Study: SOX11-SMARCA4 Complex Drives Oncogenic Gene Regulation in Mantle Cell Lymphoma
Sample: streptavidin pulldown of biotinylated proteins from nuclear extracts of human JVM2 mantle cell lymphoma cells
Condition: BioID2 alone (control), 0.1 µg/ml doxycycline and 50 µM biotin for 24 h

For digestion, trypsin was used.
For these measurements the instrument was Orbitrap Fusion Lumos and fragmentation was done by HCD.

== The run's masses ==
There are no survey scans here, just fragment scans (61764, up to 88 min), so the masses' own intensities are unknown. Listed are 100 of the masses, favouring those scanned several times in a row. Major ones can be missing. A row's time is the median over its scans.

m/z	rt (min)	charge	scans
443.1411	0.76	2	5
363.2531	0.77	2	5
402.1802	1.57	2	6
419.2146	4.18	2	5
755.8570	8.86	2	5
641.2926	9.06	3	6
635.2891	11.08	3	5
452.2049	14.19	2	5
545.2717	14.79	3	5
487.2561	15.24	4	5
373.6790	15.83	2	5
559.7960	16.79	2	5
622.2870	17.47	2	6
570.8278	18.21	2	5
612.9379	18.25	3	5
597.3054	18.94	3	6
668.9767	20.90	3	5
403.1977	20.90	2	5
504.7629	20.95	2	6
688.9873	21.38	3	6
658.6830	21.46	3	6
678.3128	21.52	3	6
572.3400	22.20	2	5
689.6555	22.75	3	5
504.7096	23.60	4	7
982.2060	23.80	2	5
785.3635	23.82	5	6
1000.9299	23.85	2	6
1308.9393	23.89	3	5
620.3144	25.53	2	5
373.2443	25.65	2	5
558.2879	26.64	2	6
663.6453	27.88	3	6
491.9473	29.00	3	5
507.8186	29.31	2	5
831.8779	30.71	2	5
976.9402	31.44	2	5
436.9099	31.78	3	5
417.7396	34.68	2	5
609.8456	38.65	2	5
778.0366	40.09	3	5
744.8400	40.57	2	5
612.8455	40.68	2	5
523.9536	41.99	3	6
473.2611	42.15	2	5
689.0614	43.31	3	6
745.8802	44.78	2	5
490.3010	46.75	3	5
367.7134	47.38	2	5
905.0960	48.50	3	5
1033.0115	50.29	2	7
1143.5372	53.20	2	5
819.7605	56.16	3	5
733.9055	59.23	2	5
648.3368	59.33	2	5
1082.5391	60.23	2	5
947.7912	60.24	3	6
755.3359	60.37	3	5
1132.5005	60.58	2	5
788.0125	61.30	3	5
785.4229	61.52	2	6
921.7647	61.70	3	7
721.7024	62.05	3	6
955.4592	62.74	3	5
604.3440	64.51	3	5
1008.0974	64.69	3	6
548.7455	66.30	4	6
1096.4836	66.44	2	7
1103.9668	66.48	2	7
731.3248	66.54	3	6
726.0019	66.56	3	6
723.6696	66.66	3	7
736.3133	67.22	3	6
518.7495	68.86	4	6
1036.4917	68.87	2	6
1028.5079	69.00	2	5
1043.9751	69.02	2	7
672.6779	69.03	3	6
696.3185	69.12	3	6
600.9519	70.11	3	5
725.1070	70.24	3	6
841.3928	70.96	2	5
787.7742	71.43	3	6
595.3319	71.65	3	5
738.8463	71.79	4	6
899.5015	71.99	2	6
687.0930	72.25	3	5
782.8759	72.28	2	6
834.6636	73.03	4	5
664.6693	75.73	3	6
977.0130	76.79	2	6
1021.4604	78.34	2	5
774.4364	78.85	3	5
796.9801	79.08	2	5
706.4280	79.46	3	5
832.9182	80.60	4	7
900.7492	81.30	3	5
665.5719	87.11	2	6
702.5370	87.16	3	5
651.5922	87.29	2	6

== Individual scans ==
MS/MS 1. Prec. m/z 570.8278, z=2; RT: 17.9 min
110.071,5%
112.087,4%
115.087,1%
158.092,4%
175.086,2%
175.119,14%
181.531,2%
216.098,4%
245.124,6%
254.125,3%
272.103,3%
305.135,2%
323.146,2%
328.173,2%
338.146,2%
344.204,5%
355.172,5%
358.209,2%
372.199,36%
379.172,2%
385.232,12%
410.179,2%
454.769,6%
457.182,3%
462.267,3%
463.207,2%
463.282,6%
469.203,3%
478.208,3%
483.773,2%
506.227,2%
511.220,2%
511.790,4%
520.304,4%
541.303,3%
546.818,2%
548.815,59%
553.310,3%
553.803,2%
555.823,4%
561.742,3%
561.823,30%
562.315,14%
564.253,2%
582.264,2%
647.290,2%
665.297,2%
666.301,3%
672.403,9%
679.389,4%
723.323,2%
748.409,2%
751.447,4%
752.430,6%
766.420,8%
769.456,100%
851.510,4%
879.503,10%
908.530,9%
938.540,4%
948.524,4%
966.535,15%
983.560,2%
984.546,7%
Proposed sequence: TNRPPLSLSR, 0.99
Assigned peaks: 769.456: y7 | 372.199: b3 | 561.823: parent-H2O++ | 966.535: b9 | 175.119: y1 | 562.315: parent-NH3++ | 385.232: y7++ | 879.503: b8 | 908.530: y8-NH3 | 672.403: y6 | 766.420: b7 | 245.124: y2-NH3 | 752.430: y7-NH3 | 454.769: y8-NH3++ | 463.282: y8++ | 355.172: b3-NH3 | 344.204: a3 | 938.540: a9 | 948.524: b9-H2O | 679.389: b6 | 216.098: b2 | 520.304: y9++ | 511.790: y9-NH3++ | 158.092: y1-NH3 | 851.510: a8 | 751.447: y7-H2O | 112.087: imm. R-NH3 | 462.267: y4 | 358.209: y3-NH3 | 483.773: b9++ | 748.409: b7-H2O

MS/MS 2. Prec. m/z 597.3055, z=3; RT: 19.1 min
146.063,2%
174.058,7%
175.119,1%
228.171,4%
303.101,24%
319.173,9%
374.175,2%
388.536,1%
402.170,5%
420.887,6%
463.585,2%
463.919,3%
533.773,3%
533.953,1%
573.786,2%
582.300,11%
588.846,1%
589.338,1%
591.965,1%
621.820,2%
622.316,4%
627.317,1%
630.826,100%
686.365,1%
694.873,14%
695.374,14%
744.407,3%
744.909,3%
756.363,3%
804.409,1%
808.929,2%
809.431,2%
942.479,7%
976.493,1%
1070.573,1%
Proposed sequence: (ac)-MEVKPPPGRPQPDSGR, 0.99
Assigned peaks: 630.826: y12++ | 303.101: b2 | 695.374: y13++ isotope | 694.873: y13++ | 582.300: y11++ | 319.173: y3 | 174.058: b1 | 402.170: b3 | 228.171: internal VK | 622.316: y12-NH3++ | 756.363: y7 | 744.909: y14++ isotope | 744.407: y14++ | 463.919: y13+++ isotope | 533.773: y10++ | 374.175: a3 | 463.585: y13+++ | 809.431: y15++ isotope | 573.786: y11-NH3++ | 808.929: y15++ | 146.063: a1 | 621.820: b11-NH3++ | 627.317: b5 | 686.365: y13-NH3++ | 175.119: y1

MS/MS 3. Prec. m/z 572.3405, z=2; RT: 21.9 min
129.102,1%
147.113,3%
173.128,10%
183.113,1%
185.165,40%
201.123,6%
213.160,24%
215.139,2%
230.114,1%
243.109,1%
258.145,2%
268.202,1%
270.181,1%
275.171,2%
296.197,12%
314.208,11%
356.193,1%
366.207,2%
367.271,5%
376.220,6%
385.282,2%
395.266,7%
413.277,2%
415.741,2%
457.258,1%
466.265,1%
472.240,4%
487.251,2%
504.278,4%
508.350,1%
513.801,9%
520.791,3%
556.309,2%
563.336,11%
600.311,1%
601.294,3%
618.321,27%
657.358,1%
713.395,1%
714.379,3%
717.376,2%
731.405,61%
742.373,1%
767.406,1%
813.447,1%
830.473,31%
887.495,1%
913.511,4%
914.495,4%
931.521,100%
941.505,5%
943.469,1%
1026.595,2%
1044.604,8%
Proposed sequence: VLTVINQTQK, 0.99
Assigned peaks: 931.521: y8 | 731.405: y6 | 185.165: a2 | 830.473: y7 | 618.321: y5 | 213.160: b2 | 296.197: b3-H2O | 563.336: parent-H2O++ | 314.208: b3 | 173.128: internal TV-CO | 513.801: y9-H2O++ | 1044.604: y9 | 395.266: b4-H2O | 201.123: internal TV | 376.220: y3 | 914.495: y8-NH3 | 504.278: y4 | 913.511: y8-H2O | 601.294: y5-NH3 | 147.113: y1 | 714.379: y6-NH3 | 413.277: b4 | 215.139: internal LT | 275.171: y2 | 366.207: y6++ | 487.251: y4-NH3 | 385.282: a4 | 1026.595: y9-H2O | 415.741: y7++ | 258.145: y2-NH3 | 356.193: internal INQ | 713.395: y6-H2O | 183.113: internal TV-H2O | 466.265: y8++ | 457.258: y8-H2O++ | 129.102: y1-H2O | 813.447: y7-NH3 | 508.350: b5-H2O | 243.109: internal NQ | 230.114: internal QT | 600.311: y5-H2O

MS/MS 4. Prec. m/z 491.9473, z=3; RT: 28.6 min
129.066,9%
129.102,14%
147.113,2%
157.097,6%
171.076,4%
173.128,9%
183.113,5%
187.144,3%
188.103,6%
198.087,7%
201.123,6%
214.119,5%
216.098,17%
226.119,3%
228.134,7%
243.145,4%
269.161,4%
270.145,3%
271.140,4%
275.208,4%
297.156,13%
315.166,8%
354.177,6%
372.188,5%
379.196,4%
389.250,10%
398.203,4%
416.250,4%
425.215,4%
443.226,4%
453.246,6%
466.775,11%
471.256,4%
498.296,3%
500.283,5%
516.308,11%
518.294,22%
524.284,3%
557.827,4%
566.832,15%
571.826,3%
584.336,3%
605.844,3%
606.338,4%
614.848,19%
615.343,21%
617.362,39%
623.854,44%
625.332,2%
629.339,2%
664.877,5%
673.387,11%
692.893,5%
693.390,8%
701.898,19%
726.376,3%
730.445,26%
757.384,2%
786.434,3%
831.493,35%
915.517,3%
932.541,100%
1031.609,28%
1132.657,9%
Proposed sequence: AGVNTVTTLVENKK, 0.99
Assigned peaks: 932.541: y8 | 623.854: y11++ | 617.362: y5 | 831.493: y7 | 1031.609: y9 | 730.445: y6 | 518.294: y4 | 615.343: y11-NH3++ | 701.898: y13++ | 614.848: y11-H2O++ | 216.098: internal NT | 566.832: y10++ | 129.102: y1-H2O | 297.156: internal VNT-H2O | 466.775: y8++ | 516.308: y9++ | 673.387: y12++ | 389.250: y3 | 129.066: b2 | 173.128: internal TV-CO | 1132.657: y10 | 693.390: y13-NH3++ | 315.166: internal VNT | 198.087: internal NT-H2O | 228.134: b3 | 188.103: internal NT-CO | 201.123: internal TV | 157.097: internal GV | 354.177: internal ENK-H2O | 692.893: y13-H2O++ | 372.188: internal ENK | 214.119: internal VN | 500.283: y4-H2O | 183.113: internal TV-H2O | 664.877: y12-NH3++ | 425.215: b5-H2O | 243.145: internal NK | 416.250: y7++ | 271.140: internal GVN | 557.827: y10-H2O++ | 275.208: y2 | 471.256: internal VENK | 443.226: b5 | 915.517: y8-NH3 | 726.376: b8-H2O | 524.284: b6-H2O | 625.332: b7-H2O | 147.113: y1

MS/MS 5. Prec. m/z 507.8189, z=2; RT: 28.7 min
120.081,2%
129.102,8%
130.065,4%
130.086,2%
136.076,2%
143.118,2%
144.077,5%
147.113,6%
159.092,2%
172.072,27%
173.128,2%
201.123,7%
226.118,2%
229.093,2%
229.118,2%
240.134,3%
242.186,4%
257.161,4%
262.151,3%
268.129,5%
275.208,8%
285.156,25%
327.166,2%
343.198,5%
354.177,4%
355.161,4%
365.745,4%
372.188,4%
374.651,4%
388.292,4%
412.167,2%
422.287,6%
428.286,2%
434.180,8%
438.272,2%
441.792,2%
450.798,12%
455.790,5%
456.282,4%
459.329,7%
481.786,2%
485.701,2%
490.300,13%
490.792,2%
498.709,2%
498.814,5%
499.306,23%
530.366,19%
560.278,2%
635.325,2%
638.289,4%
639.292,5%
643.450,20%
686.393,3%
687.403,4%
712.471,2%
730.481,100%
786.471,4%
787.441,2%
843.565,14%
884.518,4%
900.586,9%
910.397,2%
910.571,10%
Proposed sequence: NGLSLAALKK, 0.99
Assigned peaks: 730.481: y7 | 172.072: b2 | 285.156: b3 | 499.306: parent-NH3++ | 643.450: y6 | 530.366: y5 | 843.565: y8 | 450.798: y9++ | 900.586: y9 | 275.208: y2 | 129.102: y1-H2O | 459.329: y4 | 201.123: internal LS | 422.287: y8++ | 147.113: y1 | 498.814: parent-H2O++ | 144.077: a2 | 268.129: b3-NH3 | 343.198: internal SLAA | 354.177: b4-H2O | 365.745: y7++ | 372.188: b4 | 388.292: y3 | 257.161: a3 | 355.161: b4-NH3 | 242.186: internal LK | 712.471: y7-H2O | 130.086: y1-NH3 | 441.792: y9-H2O++ | 173.128: internal LS-CO

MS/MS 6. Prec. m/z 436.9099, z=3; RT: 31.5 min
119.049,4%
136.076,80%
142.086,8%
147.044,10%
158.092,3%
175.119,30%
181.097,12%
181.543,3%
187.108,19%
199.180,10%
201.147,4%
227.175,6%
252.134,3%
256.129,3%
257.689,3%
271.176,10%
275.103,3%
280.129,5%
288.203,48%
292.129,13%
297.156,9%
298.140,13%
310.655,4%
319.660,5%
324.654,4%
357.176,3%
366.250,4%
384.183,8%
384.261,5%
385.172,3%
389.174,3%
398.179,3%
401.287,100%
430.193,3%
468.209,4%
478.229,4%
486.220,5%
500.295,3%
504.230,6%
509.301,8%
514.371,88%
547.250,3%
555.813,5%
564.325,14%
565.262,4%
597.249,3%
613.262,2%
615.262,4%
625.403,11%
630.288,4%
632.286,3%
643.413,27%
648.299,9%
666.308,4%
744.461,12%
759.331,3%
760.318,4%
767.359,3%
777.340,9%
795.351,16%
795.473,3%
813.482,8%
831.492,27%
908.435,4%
Proposed sequence: YQK(cm)STELLIR, 0.75
Assigned peaks: 401.287: y3 | 514.371: y4 | 136.076: imm. Y | 288.203: y2 | 175.119: y1 | 831.492: y7 | 643.413: y5 | 795.351: b6 | 564.325: y9-H2O++ | 292.129: b2 | 744.461: y6 | 625.403: y5-H2O | 271.176: y2-NH3 | 199.180: internal LL-CO | 777.340: b6-H2O | 648.299: b5-H2O | 509.301: y8++ | 813.482: y7-H2O | 504.230: internal K(cm)STE | 227.175: internal LL | 384.261: y3-NH3 | 666.308: b5 | 908.435: b7 | 324.654: b5-H2O++ | 201.147: y3++ | 478.229: b3 | 565.262: b4 | 275.103: b2-NH3 | 389.174: b6-H2O++ | 547.250: b4-H2O | 398.179: b6++ | 500.295: y8-H2O++ | 767.359: a6 | 158.092: y1-NH3 | 257.689: y4++

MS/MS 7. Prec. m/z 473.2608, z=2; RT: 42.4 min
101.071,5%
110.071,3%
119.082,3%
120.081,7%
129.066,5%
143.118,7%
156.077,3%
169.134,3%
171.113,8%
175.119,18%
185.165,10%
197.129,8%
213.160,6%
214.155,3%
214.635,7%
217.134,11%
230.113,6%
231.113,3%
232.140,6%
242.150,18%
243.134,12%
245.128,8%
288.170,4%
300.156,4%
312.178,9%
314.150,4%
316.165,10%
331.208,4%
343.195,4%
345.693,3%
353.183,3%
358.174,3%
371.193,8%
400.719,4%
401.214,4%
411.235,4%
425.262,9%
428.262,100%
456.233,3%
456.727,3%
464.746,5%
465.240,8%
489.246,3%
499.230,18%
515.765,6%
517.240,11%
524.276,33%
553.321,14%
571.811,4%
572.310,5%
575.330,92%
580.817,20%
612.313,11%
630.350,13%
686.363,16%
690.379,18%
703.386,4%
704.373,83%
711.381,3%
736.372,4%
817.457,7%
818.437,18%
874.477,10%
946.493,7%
Proposed sequence: QIEKNWK, 0.60
Assigned peaks: 575.330: y4 | 704.373: y5 | 242.150: b2 | 686.363: y5-H2O | 316.165: y2-NH3 | 371.193: b3 | 817.457: y6 | 464.746: parent-NH3++ | 101.071: a1 | 400.719: y6-NH3++ | 288.170: y4++ | 343.195: a3 | 214.155: a2 | 353.183: b3-H2O
Likely also present: GGSPFAIVITQQHQIHR/4 at m/z 473.01, with 175.119: y1 | 312.178: y2 | 425.262: y3 | 517.240: b6 | 553.321: y4 | 690.379: y5 | 818.437: y6 | 946.493: y7

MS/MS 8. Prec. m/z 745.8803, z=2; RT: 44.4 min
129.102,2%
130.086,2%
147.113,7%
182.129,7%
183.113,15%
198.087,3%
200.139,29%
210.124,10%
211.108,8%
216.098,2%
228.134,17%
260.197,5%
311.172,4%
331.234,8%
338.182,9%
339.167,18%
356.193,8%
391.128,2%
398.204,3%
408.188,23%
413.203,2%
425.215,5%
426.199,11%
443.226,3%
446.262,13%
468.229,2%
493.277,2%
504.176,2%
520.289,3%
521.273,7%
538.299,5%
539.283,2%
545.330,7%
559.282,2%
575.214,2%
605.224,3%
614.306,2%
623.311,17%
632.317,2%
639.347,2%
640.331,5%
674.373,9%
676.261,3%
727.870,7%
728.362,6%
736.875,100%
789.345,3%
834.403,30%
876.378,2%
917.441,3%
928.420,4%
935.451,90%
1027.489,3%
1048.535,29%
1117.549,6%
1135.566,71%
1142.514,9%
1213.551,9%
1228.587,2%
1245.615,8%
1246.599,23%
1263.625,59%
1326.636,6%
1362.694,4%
Proposed sequence: QVQSLTC(cam)EVDALK, 0.99
Assigned peaks: 736.875: parent-H2O++ | 935.451: y8 | 1135.566: y10 | 1263.625: y11 | 834.403: y7 | 200.139: a2 | 1048.535: y9 | 1246.599: y11-NH3 | 339.167: b3-NH3 | 228.134: b2 | 623.311: y11-H2O++ | 446.262: y4 | 426.199: b4-NH3 | 210.124: b2-H2O | 674.373: y6 | 1142.514: b10-H2O | 338.182: b3-H2O | 1213.551: b11-H2O | 331.234: y3 | 1245.615: y11-H2O | 211.108: b2-NH3 | 356.193: b3 | 147.113: y1 | 545.330: y5 | 1117.549: y10-H2O | 1326.636: b12-H2O | 260.197: y2 | 640.331: b6-NH3 | 538.299: b5-H2O | 425.215: b4-H2O | 928.420: b8-H2O | 1362.694: y12 | 917.441: y8-H2O | 198.087: internal QS-H2O | 1027.489: b9-H2O | 443.226: b4 | 130.086: y1-NH3 | 216.098: internal QS | 129.102: y1-H2O | 639.347: b6-H2O | 632.317: y11++ | 468.229: y8++ | 559.282: y10-H2O++ | 391.128: internal TC(cam)E | 504.176: internal C(cam)EVD | 539.283: b5-NH3

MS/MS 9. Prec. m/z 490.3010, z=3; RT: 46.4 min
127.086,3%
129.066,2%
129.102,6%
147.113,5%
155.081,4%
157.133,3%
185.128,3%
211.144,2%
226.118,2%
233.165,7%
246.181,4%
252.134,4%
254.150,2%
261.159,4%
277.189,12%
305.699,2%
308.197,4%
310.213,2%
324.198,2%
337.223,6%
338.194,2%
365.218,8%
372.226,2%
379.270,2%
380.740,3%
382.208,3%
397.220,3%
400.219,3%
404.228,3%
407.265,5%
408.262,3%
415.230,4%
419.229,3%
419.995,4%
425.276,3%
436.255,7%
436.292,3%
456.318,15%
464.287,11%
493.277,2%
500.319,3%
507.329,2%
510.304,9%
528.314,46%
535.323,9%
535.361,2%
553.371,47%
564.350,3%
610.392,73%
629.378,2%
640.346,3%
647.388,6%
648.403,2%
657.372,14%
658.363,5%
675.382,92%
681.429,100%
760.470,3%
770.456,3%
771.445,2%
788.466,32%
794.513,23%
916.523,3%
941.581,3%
Proposed sequence: KQGTIFLAGPPLVK, 0.99
Assigned peaks: 681.429: y7 | 675.382: b6 | 610.392: y6 | 553.371: y5 | 528.314: b5 | 788.466: b7 | 794.513: y8 | 456.318: y4 | 657.372: b6-H2O | 277.189: y5++ | 510.304: b5-H2O | 365.218: internal GPPL | 233.165: internal IF-CO | 129.102: y1-H2O | 647.388: a6 | 147.113: y1 | 407.265: internal PPLV | 252.134: internal GPP | 415.230: b4 | 261.159: internal IF | 155.081: internal GP | 308.197: internal PPL | 246.181: y2 | 419.229: internal GTIF | 127.086: internal GP-CO | 157.133: internal LA-CO | 397.220: b4-H2O | 500.319: a5 | 400.219: internal QGTI | 770.456: b7-H2O | 941.581: y9 | 185.128: internal LA | 916.523: b9 | 760.470: a7 | 338.194: b6++ | 129.066: internal AG | 211.144: internal PL | 305.699: y6++ | 771.445: b7-NH3 | 310.213: internal PLV | 226.118: internal AGP

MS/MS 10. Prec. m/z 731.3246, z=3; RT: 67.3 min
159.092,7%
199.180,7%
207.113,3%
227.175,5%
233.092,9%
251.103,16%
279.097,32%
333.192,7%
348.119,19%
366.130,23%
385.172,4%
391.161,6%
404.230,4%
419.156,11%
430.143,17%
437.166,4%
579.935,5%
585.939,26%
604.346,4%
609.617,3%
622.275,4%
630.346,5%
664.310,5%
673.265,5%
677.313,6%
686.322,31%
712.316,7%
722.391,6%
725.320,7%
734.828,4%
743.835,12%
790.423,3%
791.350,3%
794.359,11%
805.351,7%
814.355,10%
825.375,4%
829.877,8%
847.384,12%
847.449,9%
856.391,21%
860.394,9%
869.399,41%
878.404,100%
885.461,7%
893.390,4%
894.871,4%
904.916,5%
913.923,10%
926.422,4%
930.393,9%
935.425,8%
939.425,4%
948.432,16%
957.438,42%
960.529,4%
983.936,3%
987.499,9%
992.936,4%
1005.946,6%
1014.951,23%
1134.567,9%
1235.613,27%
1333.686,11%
Proposed sequence: YDSAPATDGSGTALGWTVAWK, carrying a calcium ion in place of two protons (+37.947 Da) at an undetermined site, 0.90
Assigned peaks: 878.404: y17++ | 957.438: y19++ | 869.399: y17-H2O++ | 279.097: b2 | 366.130: b3 | 1014.951: y20++ | 348.119: b3-H2O | 251.103: a2 | 948.432: y19-H2O++ | 743.835: y14++ | 1333.686: y13 | 794.359: y15++ | 419.156: b4-H2O | 913.923: y18++ | 847.449: y7 | 829.877: y16++ | 725.320: parent-H2O+++ | 159.092: imm. W | 333.192: y2 | 1005.946: y20-H2O++ | 904.916: y18-H2O++ | 734.828: y14-H2O++ | 404.230: y3 | 960.529: y8 | 604.346: y5 | 437.166: b4 | 790.423: y6 | 609.617: y18+++

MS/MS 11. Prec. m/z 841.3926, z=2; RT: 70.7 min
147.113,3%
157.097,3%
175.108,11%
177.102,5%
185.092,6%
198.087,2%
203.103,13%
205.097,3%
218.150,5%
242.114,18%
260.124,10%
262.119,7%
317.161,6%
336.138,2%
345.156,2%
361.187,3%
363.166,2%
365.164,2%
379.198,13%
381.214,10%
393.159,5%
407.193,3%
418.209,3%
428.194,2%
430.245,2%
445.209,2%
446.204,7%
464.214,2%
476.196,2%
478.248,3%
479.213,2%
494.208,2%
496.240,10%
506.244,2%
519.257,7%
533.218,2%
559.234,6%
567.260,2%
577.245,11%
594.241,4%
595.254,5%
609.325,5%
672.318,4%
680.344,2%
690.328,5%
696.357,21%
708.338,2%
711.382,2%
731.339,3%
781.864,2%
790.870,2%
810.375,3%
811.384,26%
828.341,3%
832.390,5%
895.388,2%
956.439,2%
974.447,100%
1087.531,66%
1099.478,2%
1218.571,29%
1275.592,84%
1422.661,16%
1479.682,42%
Proposed sequence: TTGFGMIYDSLDYAK, 0.99
Assigned peaks: 974.447: y8 | 1275.592: y11 | 1087.531: y9 | 1479.682: y13 | 1218.571: y10 | 811.384: y7 | 696.357: y6 | 242.114: b3-H2O | 1422.661: y12 | 379.198: a4 | 203.103: b2 | 175.108: a2 | 577.245: b6-H2O | 496.240: y4 | 260.124: b3 | 381.214: y3 | 446.204: b5-H2O | 262.119: internal GFG | 185.092: b2-H2O | 609.325: y5 | 218.150: y2 | 393.159: internal GFGM | 832.390: parent-H2O++ | 177.102: internal GF-CO | 690.328: b7-H2O | 595.254: b6 | 407.193: b4 | 147.113: y1 | 731.339: y13-H2O++ | 205.097: internal GF | 464.214: b5 | 781.864: y14-H2O++ | 956.439: y8-H2O | 708.338: b7 | 363.166: internal TGFG | 479.213: y4-NH3 | 567.260: a6 | 336.138: internal FGM | 680.344: a7 | 790.870: y14++

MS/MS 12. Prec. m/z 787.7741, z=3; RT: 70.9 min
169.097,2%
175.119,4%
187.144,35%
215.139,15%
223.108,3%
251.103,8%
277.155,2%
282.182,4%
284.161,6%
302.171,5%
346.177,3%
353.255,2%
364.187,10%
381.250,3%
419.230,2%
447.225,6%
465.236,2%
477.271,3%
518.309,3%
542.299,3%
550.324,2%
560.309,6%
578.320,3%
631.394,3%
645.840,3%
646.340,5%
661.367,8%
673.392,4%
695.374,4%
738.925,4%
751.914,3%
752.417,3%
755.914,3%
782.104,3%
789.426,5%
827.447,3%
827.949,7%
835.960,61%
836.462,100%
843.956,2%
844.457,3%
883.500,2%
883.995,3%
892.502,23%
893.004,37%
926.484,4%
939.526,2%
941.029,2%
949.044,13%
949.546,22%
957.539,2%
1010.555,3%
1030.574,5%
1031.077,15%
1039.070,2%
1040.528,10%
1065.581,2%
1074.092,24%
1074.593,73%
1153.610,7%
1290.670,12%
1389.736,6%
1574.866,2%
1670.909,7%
Proposed sequence: TLSYLLPAIVHINHQPFLER, 0.99
Assigned peaks: 836.462: y14++ isotope | 835.960: y14++ | 893.004: y15++ isotope | 187.144: a2 | 1074.092: y18++ | 892.502: y15++ | 949.546: y16++ isotope | 215.139: b2 | 949.044: y16++ | 1290.670: y10 | 364.187: internal LSY | 1040.528: y8 | 661.367: y5 | 251.103: internal SY | 1670.909: y14 | 1153.610: y9 | 447.225: b4-H2O | 560.309: b5-H2O | 1389.736: y11 | 284.161: b3-H2O | 646.340: y10++ isotope | 1030.574: y17++ | 302.171: b3 | 789.426: y6 | 695.374: y11++ | 926.484: y7 | 282.182: internal LPA | 673.392: b6-H2O | 175.119: y1 | 645.840: y10++ | 578.320: b5 | 752.417: y12++ isotope | 223.108: internal SY-CO | 631.394: internal PAIVHI | 782.104: parent-NH3+++ | 518.309: internal PAIVH | 883.995: y15-NH3++ | 477.271: internal LSYL | 827.447: y14-NH3++ | 381.250: internal PAIV | 751.914: y12++ | 346.177: internal LSY-H2O | 169.097: internal PA | 465.236: b4 | 550.324: a5 | 277.155: internal YL | 1065.581: y18-NH3++ | 883.500: y15-H2O++

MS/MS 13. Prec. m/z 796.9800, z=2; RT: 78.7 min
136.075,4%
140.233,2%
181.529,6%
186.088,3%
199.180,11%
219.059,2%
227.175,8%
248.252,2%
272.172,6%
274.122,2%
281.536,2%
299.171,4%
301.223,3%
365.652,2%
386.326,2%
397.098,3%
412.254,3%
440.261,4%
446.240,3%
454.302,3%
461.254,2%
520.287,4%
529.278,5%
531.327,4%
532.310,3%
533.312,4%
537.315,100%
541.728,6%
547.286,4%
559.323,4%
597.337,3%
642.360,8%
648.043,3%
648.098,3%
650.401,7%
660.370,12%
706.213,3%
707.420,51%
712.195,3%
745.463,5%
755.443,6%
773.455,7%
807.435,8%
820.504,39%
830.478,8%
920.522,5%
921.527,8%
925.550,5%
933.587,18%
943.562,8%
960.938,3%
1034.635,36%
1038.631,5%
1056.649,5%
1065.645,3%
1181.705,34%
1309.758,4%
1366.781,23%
Proposed sequence: LLGQFTLIGIPPAPR, 0.99
Assigned peaks: 537.315: y5 | 707.420: y7 | 820.504: y8 | 1034.635: y10 | 1181.705: y11 | 1366.781: y13 | 933.587: y9 | 660.370: b6 | 199.180: a2 | 943.562: b9 | 227.175: b2 | 642.360: b6-H2O | 773.455: b7 | 650.401: y6 | 272.172: y2 | 755.443: b7-H2O | 925.550: b9-H2O | 1038.631: b10-H2O | 1056.649: b10 | 745.463: a7 | 440.261: y4 | 559.323: b5 | 520.287: y5-NH3 | 531.327: a5 | 1309.758: y12 | 299.171: internal LGQ | 446.240: internal LGQF | 412.254: b4 | 186.088: internal GQ

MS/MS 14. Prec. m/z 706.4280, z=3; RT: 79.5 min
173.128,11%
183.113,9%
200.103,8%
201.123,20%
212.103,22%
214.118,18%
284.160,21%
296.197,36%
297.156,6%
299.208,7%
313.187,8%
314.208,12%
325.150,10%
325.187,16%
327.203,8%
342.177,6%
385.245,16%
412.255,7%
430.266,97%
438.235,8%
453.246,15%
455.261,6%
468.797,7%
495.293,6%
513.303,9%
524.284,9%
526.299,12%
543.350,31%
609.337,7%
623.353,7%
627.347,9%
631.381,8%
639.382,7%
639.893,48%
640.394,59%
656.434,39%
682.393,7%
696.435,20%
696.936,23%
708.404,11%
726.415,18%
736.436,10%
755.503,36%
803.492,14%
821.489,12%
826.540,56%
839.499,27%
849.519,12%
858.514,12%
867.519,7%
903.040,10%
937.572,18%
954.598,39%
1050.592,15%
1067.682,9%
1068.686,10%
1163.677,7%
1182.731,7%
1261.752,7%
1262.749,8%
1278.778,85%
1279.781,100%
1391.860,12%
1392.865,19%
Proposed sequence: VTIAQGGVLPNIQAVLLPK(cm)K, 0.70
Assigned peaks: 1279.781: y11 isotope | 430.266: y3 | 1278.778: y11 | 640.394: y11++ isotope | 826.540: y7 | 639.893: y11++ | 656.434: y5 | 954.598: y8 | 755.503: y6 | 296.197: b3-H2O | 543.350: y4 | 839.499: b9 | 696.936: y12++ isotope | 212.103: internal PN | 284.160: internal PK(cm) | 696.435: y12++ | 201.123: b2 | 1392.865: y12 isotope | 214.118: internal GGV | 726.415: b8 | 937.572: y8-NH3 | 325.187: internal LPN | 385.245: b4 | 1050.592: b11 | 453.246: internal PNIQ | 821.489: b9-H2O | 858.514: y16-NH3++ | 1391.860: y12 | 314.208: b3 | 708.404: b8-H2O | 173.128: a2 | 1068.686: y9 isotope | 183.113: b2-H2O | 513.303: b5 | 524.284: internal PNIQA | 627.347: b7 | 1067.682: y9 | 327.203: internal GGVL | 1262.749: y11-NH3 isotope | 200.103: internal AQ | 313.187: internal IAQ | 631.381: y11-NH3++ | 412.255: y3-H2O | 609.337: b7-H2O | 1163.677: b12 | 623.353: internal PNIQAV | 1261.752: y11-NH3 | 342.177: internal QGGV | 495.293: b5-H2O

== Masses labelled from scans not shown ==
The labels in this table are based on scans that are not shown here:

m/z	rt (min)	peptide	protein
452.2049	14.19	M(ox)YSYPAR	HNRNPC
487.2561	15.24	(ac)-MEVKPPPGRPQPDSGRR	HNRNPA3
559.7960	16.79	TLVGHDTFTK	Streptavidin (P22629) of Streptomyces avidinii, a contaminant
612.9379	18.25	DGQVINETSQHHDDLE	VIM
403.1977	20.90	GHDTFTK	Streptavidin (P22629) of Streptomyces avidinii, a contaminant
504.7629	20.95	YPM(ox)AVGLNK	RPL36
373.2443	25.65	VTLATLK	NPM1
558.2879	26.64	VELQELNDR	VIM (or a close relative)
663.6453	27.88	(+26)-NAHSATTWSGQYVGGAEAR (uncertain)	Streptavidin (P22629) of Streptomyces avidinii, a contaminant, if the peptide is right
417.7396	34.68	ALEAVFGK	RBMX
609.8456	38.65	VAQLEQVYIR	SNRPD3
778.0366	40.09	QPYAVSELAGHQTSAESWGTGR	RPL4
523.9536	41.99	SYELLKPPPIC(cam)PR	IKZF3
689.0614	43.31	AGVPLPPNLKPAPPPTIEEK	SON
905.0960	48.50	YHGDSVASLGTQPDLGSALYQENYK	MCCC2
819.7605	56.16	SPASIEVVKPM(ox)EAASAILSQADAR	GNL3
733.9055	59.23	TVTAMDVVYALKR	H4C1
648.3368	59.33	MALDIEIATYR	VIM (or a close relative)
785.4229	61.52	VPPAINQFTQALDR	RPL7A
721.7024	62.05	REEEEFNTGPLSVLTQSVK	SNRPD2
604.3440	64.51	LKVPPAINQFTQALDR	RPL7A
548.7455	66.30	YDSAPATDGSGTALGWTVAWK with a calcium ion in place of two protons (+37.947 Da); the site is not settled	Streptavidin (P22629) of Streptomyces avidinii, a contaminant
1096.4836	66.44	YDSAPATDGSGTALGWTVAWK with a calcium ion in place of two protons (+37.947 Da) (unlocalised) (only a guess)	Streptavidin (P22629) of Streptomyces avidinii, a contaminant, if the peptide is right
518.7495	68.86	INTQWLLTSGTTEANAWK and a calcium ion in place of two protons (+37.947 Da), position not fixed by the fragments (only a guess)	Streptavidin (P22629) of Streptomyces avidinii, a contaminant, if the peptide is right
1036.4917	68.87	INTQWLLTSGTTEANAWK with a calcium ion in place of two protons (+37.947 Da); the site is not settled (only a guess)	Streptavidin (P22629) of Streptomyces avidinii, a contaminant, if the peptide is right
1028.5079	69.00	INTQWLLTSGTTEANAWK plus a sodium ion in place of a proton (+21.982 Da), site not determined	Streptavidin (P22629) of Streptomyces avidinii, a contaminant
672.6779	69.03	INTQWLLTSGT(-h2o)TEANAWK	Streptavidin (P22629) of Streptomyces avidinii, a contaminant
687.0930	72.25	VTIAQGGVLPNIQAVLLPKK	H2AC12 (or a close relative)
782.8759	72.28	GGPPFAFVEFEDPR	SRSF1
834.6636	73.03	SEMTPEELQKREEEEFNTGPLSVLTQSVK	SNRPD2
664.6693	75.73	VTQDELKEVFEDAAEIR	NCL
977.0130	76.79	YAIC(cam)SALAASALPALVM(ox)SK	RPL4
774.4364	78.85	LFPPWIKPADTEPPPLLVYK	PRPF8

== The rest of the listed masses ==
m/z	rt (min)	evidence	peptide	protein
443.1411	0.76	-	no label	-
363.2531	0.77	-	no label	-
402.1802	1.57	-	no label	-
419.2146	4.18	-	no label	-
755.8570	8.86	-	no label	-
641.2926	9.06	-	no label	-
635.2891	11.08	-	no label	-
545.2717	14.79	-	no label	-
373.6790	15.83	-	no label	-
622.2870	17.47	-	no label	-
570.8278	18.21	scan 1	TNRPPLSLSR	RPL18
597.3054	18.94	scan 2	(ac)-MEVKPPPGRPQPDSGR	HNRNPA3
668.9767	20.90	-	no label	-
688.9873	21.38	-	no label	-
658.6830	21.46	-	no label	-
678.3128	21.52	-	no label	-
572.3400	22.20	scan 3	VLTVINQTQK	RPL35
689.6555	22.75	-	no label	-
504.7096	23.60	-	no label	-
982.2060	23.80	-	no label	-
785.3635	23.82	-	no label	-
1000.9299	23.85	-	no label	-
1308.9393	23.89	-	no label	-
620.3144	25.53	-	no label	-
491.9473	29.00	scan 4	AGVNTVTTLVENKK	RPL7A
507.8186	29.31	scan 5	NGLSLAALKK	H1-5
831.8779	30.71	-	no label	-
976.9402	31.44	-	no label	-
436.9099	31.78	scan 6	YQK(cm)STELLIR (uncertain)	H3C1 (or a close relative), if the peptide is right
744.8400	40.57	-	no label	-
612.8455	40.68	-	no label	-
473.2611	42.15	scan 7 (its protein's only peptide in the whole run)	QIEKNWK (uncertain)	HEATR1, if the peptide is right (rests on one peptide)
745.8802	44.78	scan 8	QVQSLTC(cam)EVDALK	VIM
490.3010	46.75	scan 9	KQGTIFLAGPPLVK	MCCC2
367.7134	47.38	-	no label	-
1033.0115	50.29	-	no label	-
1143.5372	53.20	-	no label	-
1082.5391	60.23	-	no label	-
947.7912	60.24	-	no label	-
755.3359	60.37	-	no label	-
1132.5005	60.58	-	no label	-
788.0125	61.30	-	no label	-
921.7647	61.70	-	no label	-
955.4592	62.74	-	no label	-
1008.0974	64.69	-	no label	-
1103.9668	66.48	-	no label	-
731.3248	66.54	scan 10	YDSAPATDGSGTALGWTVAWK with a calcium ion in place of two protons (+37.947 Da) (unlocalised)	Streptavidin (P22629) of Streptomyces avidinii, a contaminant
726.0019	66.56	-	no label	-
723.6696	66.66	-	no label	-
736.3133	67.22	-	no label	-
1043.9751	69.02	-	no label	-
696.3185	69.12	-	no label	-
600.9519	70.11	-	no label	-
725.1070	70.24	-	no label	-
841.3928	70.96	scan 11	TTGFGMIYDSLDYAK	RPS24
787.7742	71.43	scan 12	TLSYLLPAIVHINHQPFLER	DDX5
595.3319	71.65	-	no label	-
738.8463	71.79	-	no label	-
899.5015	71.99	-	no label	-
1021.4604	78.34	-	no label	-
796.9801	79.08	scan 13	LLGQFTLIGIPPAPR	HSPA9
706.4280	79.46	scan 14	VTIAQGGVLPNIQAVLLPK(cm)K (uncertain)	H2AC12 (or a close relative), if the peptide is right
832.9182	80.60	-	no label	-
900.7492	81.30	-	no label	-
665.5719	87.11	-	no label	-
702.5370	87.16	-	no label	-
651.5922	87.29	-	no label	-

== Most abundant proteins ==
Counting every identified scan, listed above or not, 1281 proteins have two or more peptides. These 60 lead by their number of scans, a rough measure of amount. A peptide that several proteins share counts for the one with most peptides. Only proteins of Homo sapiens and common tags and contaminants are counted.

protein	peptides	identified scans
Streptavidin (P22629, Streptomyces avidinii), a common contaminant	70	1802
Vimentin (VIM, P08670)	86	921
Histone H4 (H4C1, P62805)	30	446
Histone H2B type 1-D (H2BC5, P58876)	24	394
Histone H1.4 (H1-4, P10412)	26	210
Histone H3.1 (H3C1, P68431)	22	210
Methylcrotonoyl-CoA carboxylase beta chain, mitochondrial (MCCC2, Q9HCC0)	37	189
Histone H2A type 1-H (H2AC12, Q96KK5) (or a close relative)	26	188
Large ribosomal subunit protein uL4 (RPL4, P36578)	41	174
Heterogeneous nuclear ribonucleoprotein A1 (HNRNPA1, P09651)	33	165
Heterogeneous nuclear ribonucleoprotein K (HNRNPK, P61978)	27	152
Nucleophosmin (NPM1, P06748)	25	151
Probable ATP-dependent RNA helicase DDX5 (DDX5, P17844)	47	150
Histone H1.5 (H1-5, P16401)	16	150
Heterogeneous nuclear ribonucleoproteins A2/B1 (HNRNPA2B1, P22626)	24	140
Myosin-9 (MYH9, P35579)	75	139
Heterogeneous nuclear ribonucleoprotein A3 (HNRNPA3, P51991)	29	131
RuvB-like 1 (RUVBL1, Q9Y265)	32	130
Large ribosomal subunit protein eL8 (RPL7A, P62424)	22	130
Splicing factor 3B subunit 1 (SF3B1, O75533)	59	125
Actin, cytoplasmic 2 (ACTG1, P63261)	26	122
Nucleolin (NCL, P19338)	34	115
Ubiquitin-ribosomal protein eS31 fusion protein (RPS27A, P62979)	13	115
RuvB-like 2 (RUVBL2, Q9Y230)	34	113
Large ribosomal subunit protein uL30 (RPL7, P18124)	24	113
Heterogeneous nuclear ribonucleoproteins C1/C2 (HNRNPC, P07910)	21	112
Methylcrotonoyl-CoA carboxylase subunit alpha, mitochondrial (MCCC1, Q96RQ3)	34	106
Splicing factor 3B subunit 2 (SF3B2, Q13435)	37	105
Spectrin beta chain, non-erythrocytic 1 (SPTBN1, Q01082)	73	104
Heat shock cognate 71 kDa protein (HSPA8, P11142)	39	104
Metastasis-associated protein MTA2 (MTA2, O94776)	35	100
116 kDa U5 small nuclear ribonucleoprotein component (EFTUD2, Q15029)	43	95
Heterogeneous nuclear ribonucleoprotein M (HNRNPM, P52272)	41	93
Polypyrimidine tract-binding protein 1 (PTBP1, P26599)	21	93
Trypsin (P00761, Sus scrofa), a common contaminant	12	92
Pre-mRNA-processing-splicing factor 8 (PRPF8, Q6P2Q9)	61	91
E3 SUMO-protein ligase RanBP2 (RANBP2, P49792)	63	90
RNA-binding motif protein, X chromosome (RBMX, P38159)	29	88
Chromodomain-helicase-DNA-binding protein 4 (CHD4, Q14839)	51	87
Splicing factor 3A subunit 1 (SF3A1, Q15459)	37	87
Heterogeneous nuclear ribonucleoprotein L (HNRNPL, P14866)	23	87
Large ribosomal subunit protein uL1 (RPL10A, P62906)	14	87
Heterogeneous nuclear ribonucleoprotein H (HNRNPH1, P31943)	16	85
Interleukin enhancer-binding factor 3 (ILF3, Q12906)	34	84
ATP-dependent RNA helicase DHX15 (DHX15, O43143)	33	81
Non-POU domain-containing octamer-binding protein (NONO, Q15233)	25	81
Spectrin alpha chain, non-erythrocytic 1 (SPTAN1, Q13813)	62	79
Nuclear mitotic apparatus protein 1 (NUMA1, Q14980)	56	79
Host cell factor 1 (HCFC1, P51610)	40	79
Splicing factor 3B subunit 3 (SF3B3, Q15393)	40	79
Myb-binding protein 1A (MYBBP1A, Q9BQG0)	44	77
Cell division cycle 5-like protein (CDC5L, Q99459)	38	77
Interleukin enhancer-binding factor 2 (ILF2, Q12905)	19	77
Probable ATP-dependent RNA helicase DDX17 (DDX17, Q92841)	28	76
Poly [ADP-ribose] polymerase 1 (PARP1, P09874)	43	75
ATP-dependent RNA helicase A (DHX9, Q08211)	38	75
Heterogeneous nuclear ribonucleoprotein F (HNRNPF, P52597)	19	75
Large ribosomal subunit protein uL3 (RPL3, P39023)	23	74
Matrin-3 (MATR3, P43243)	33	73
Large ribosomal subunit protein uL2 (RPL8, P62917)	15	73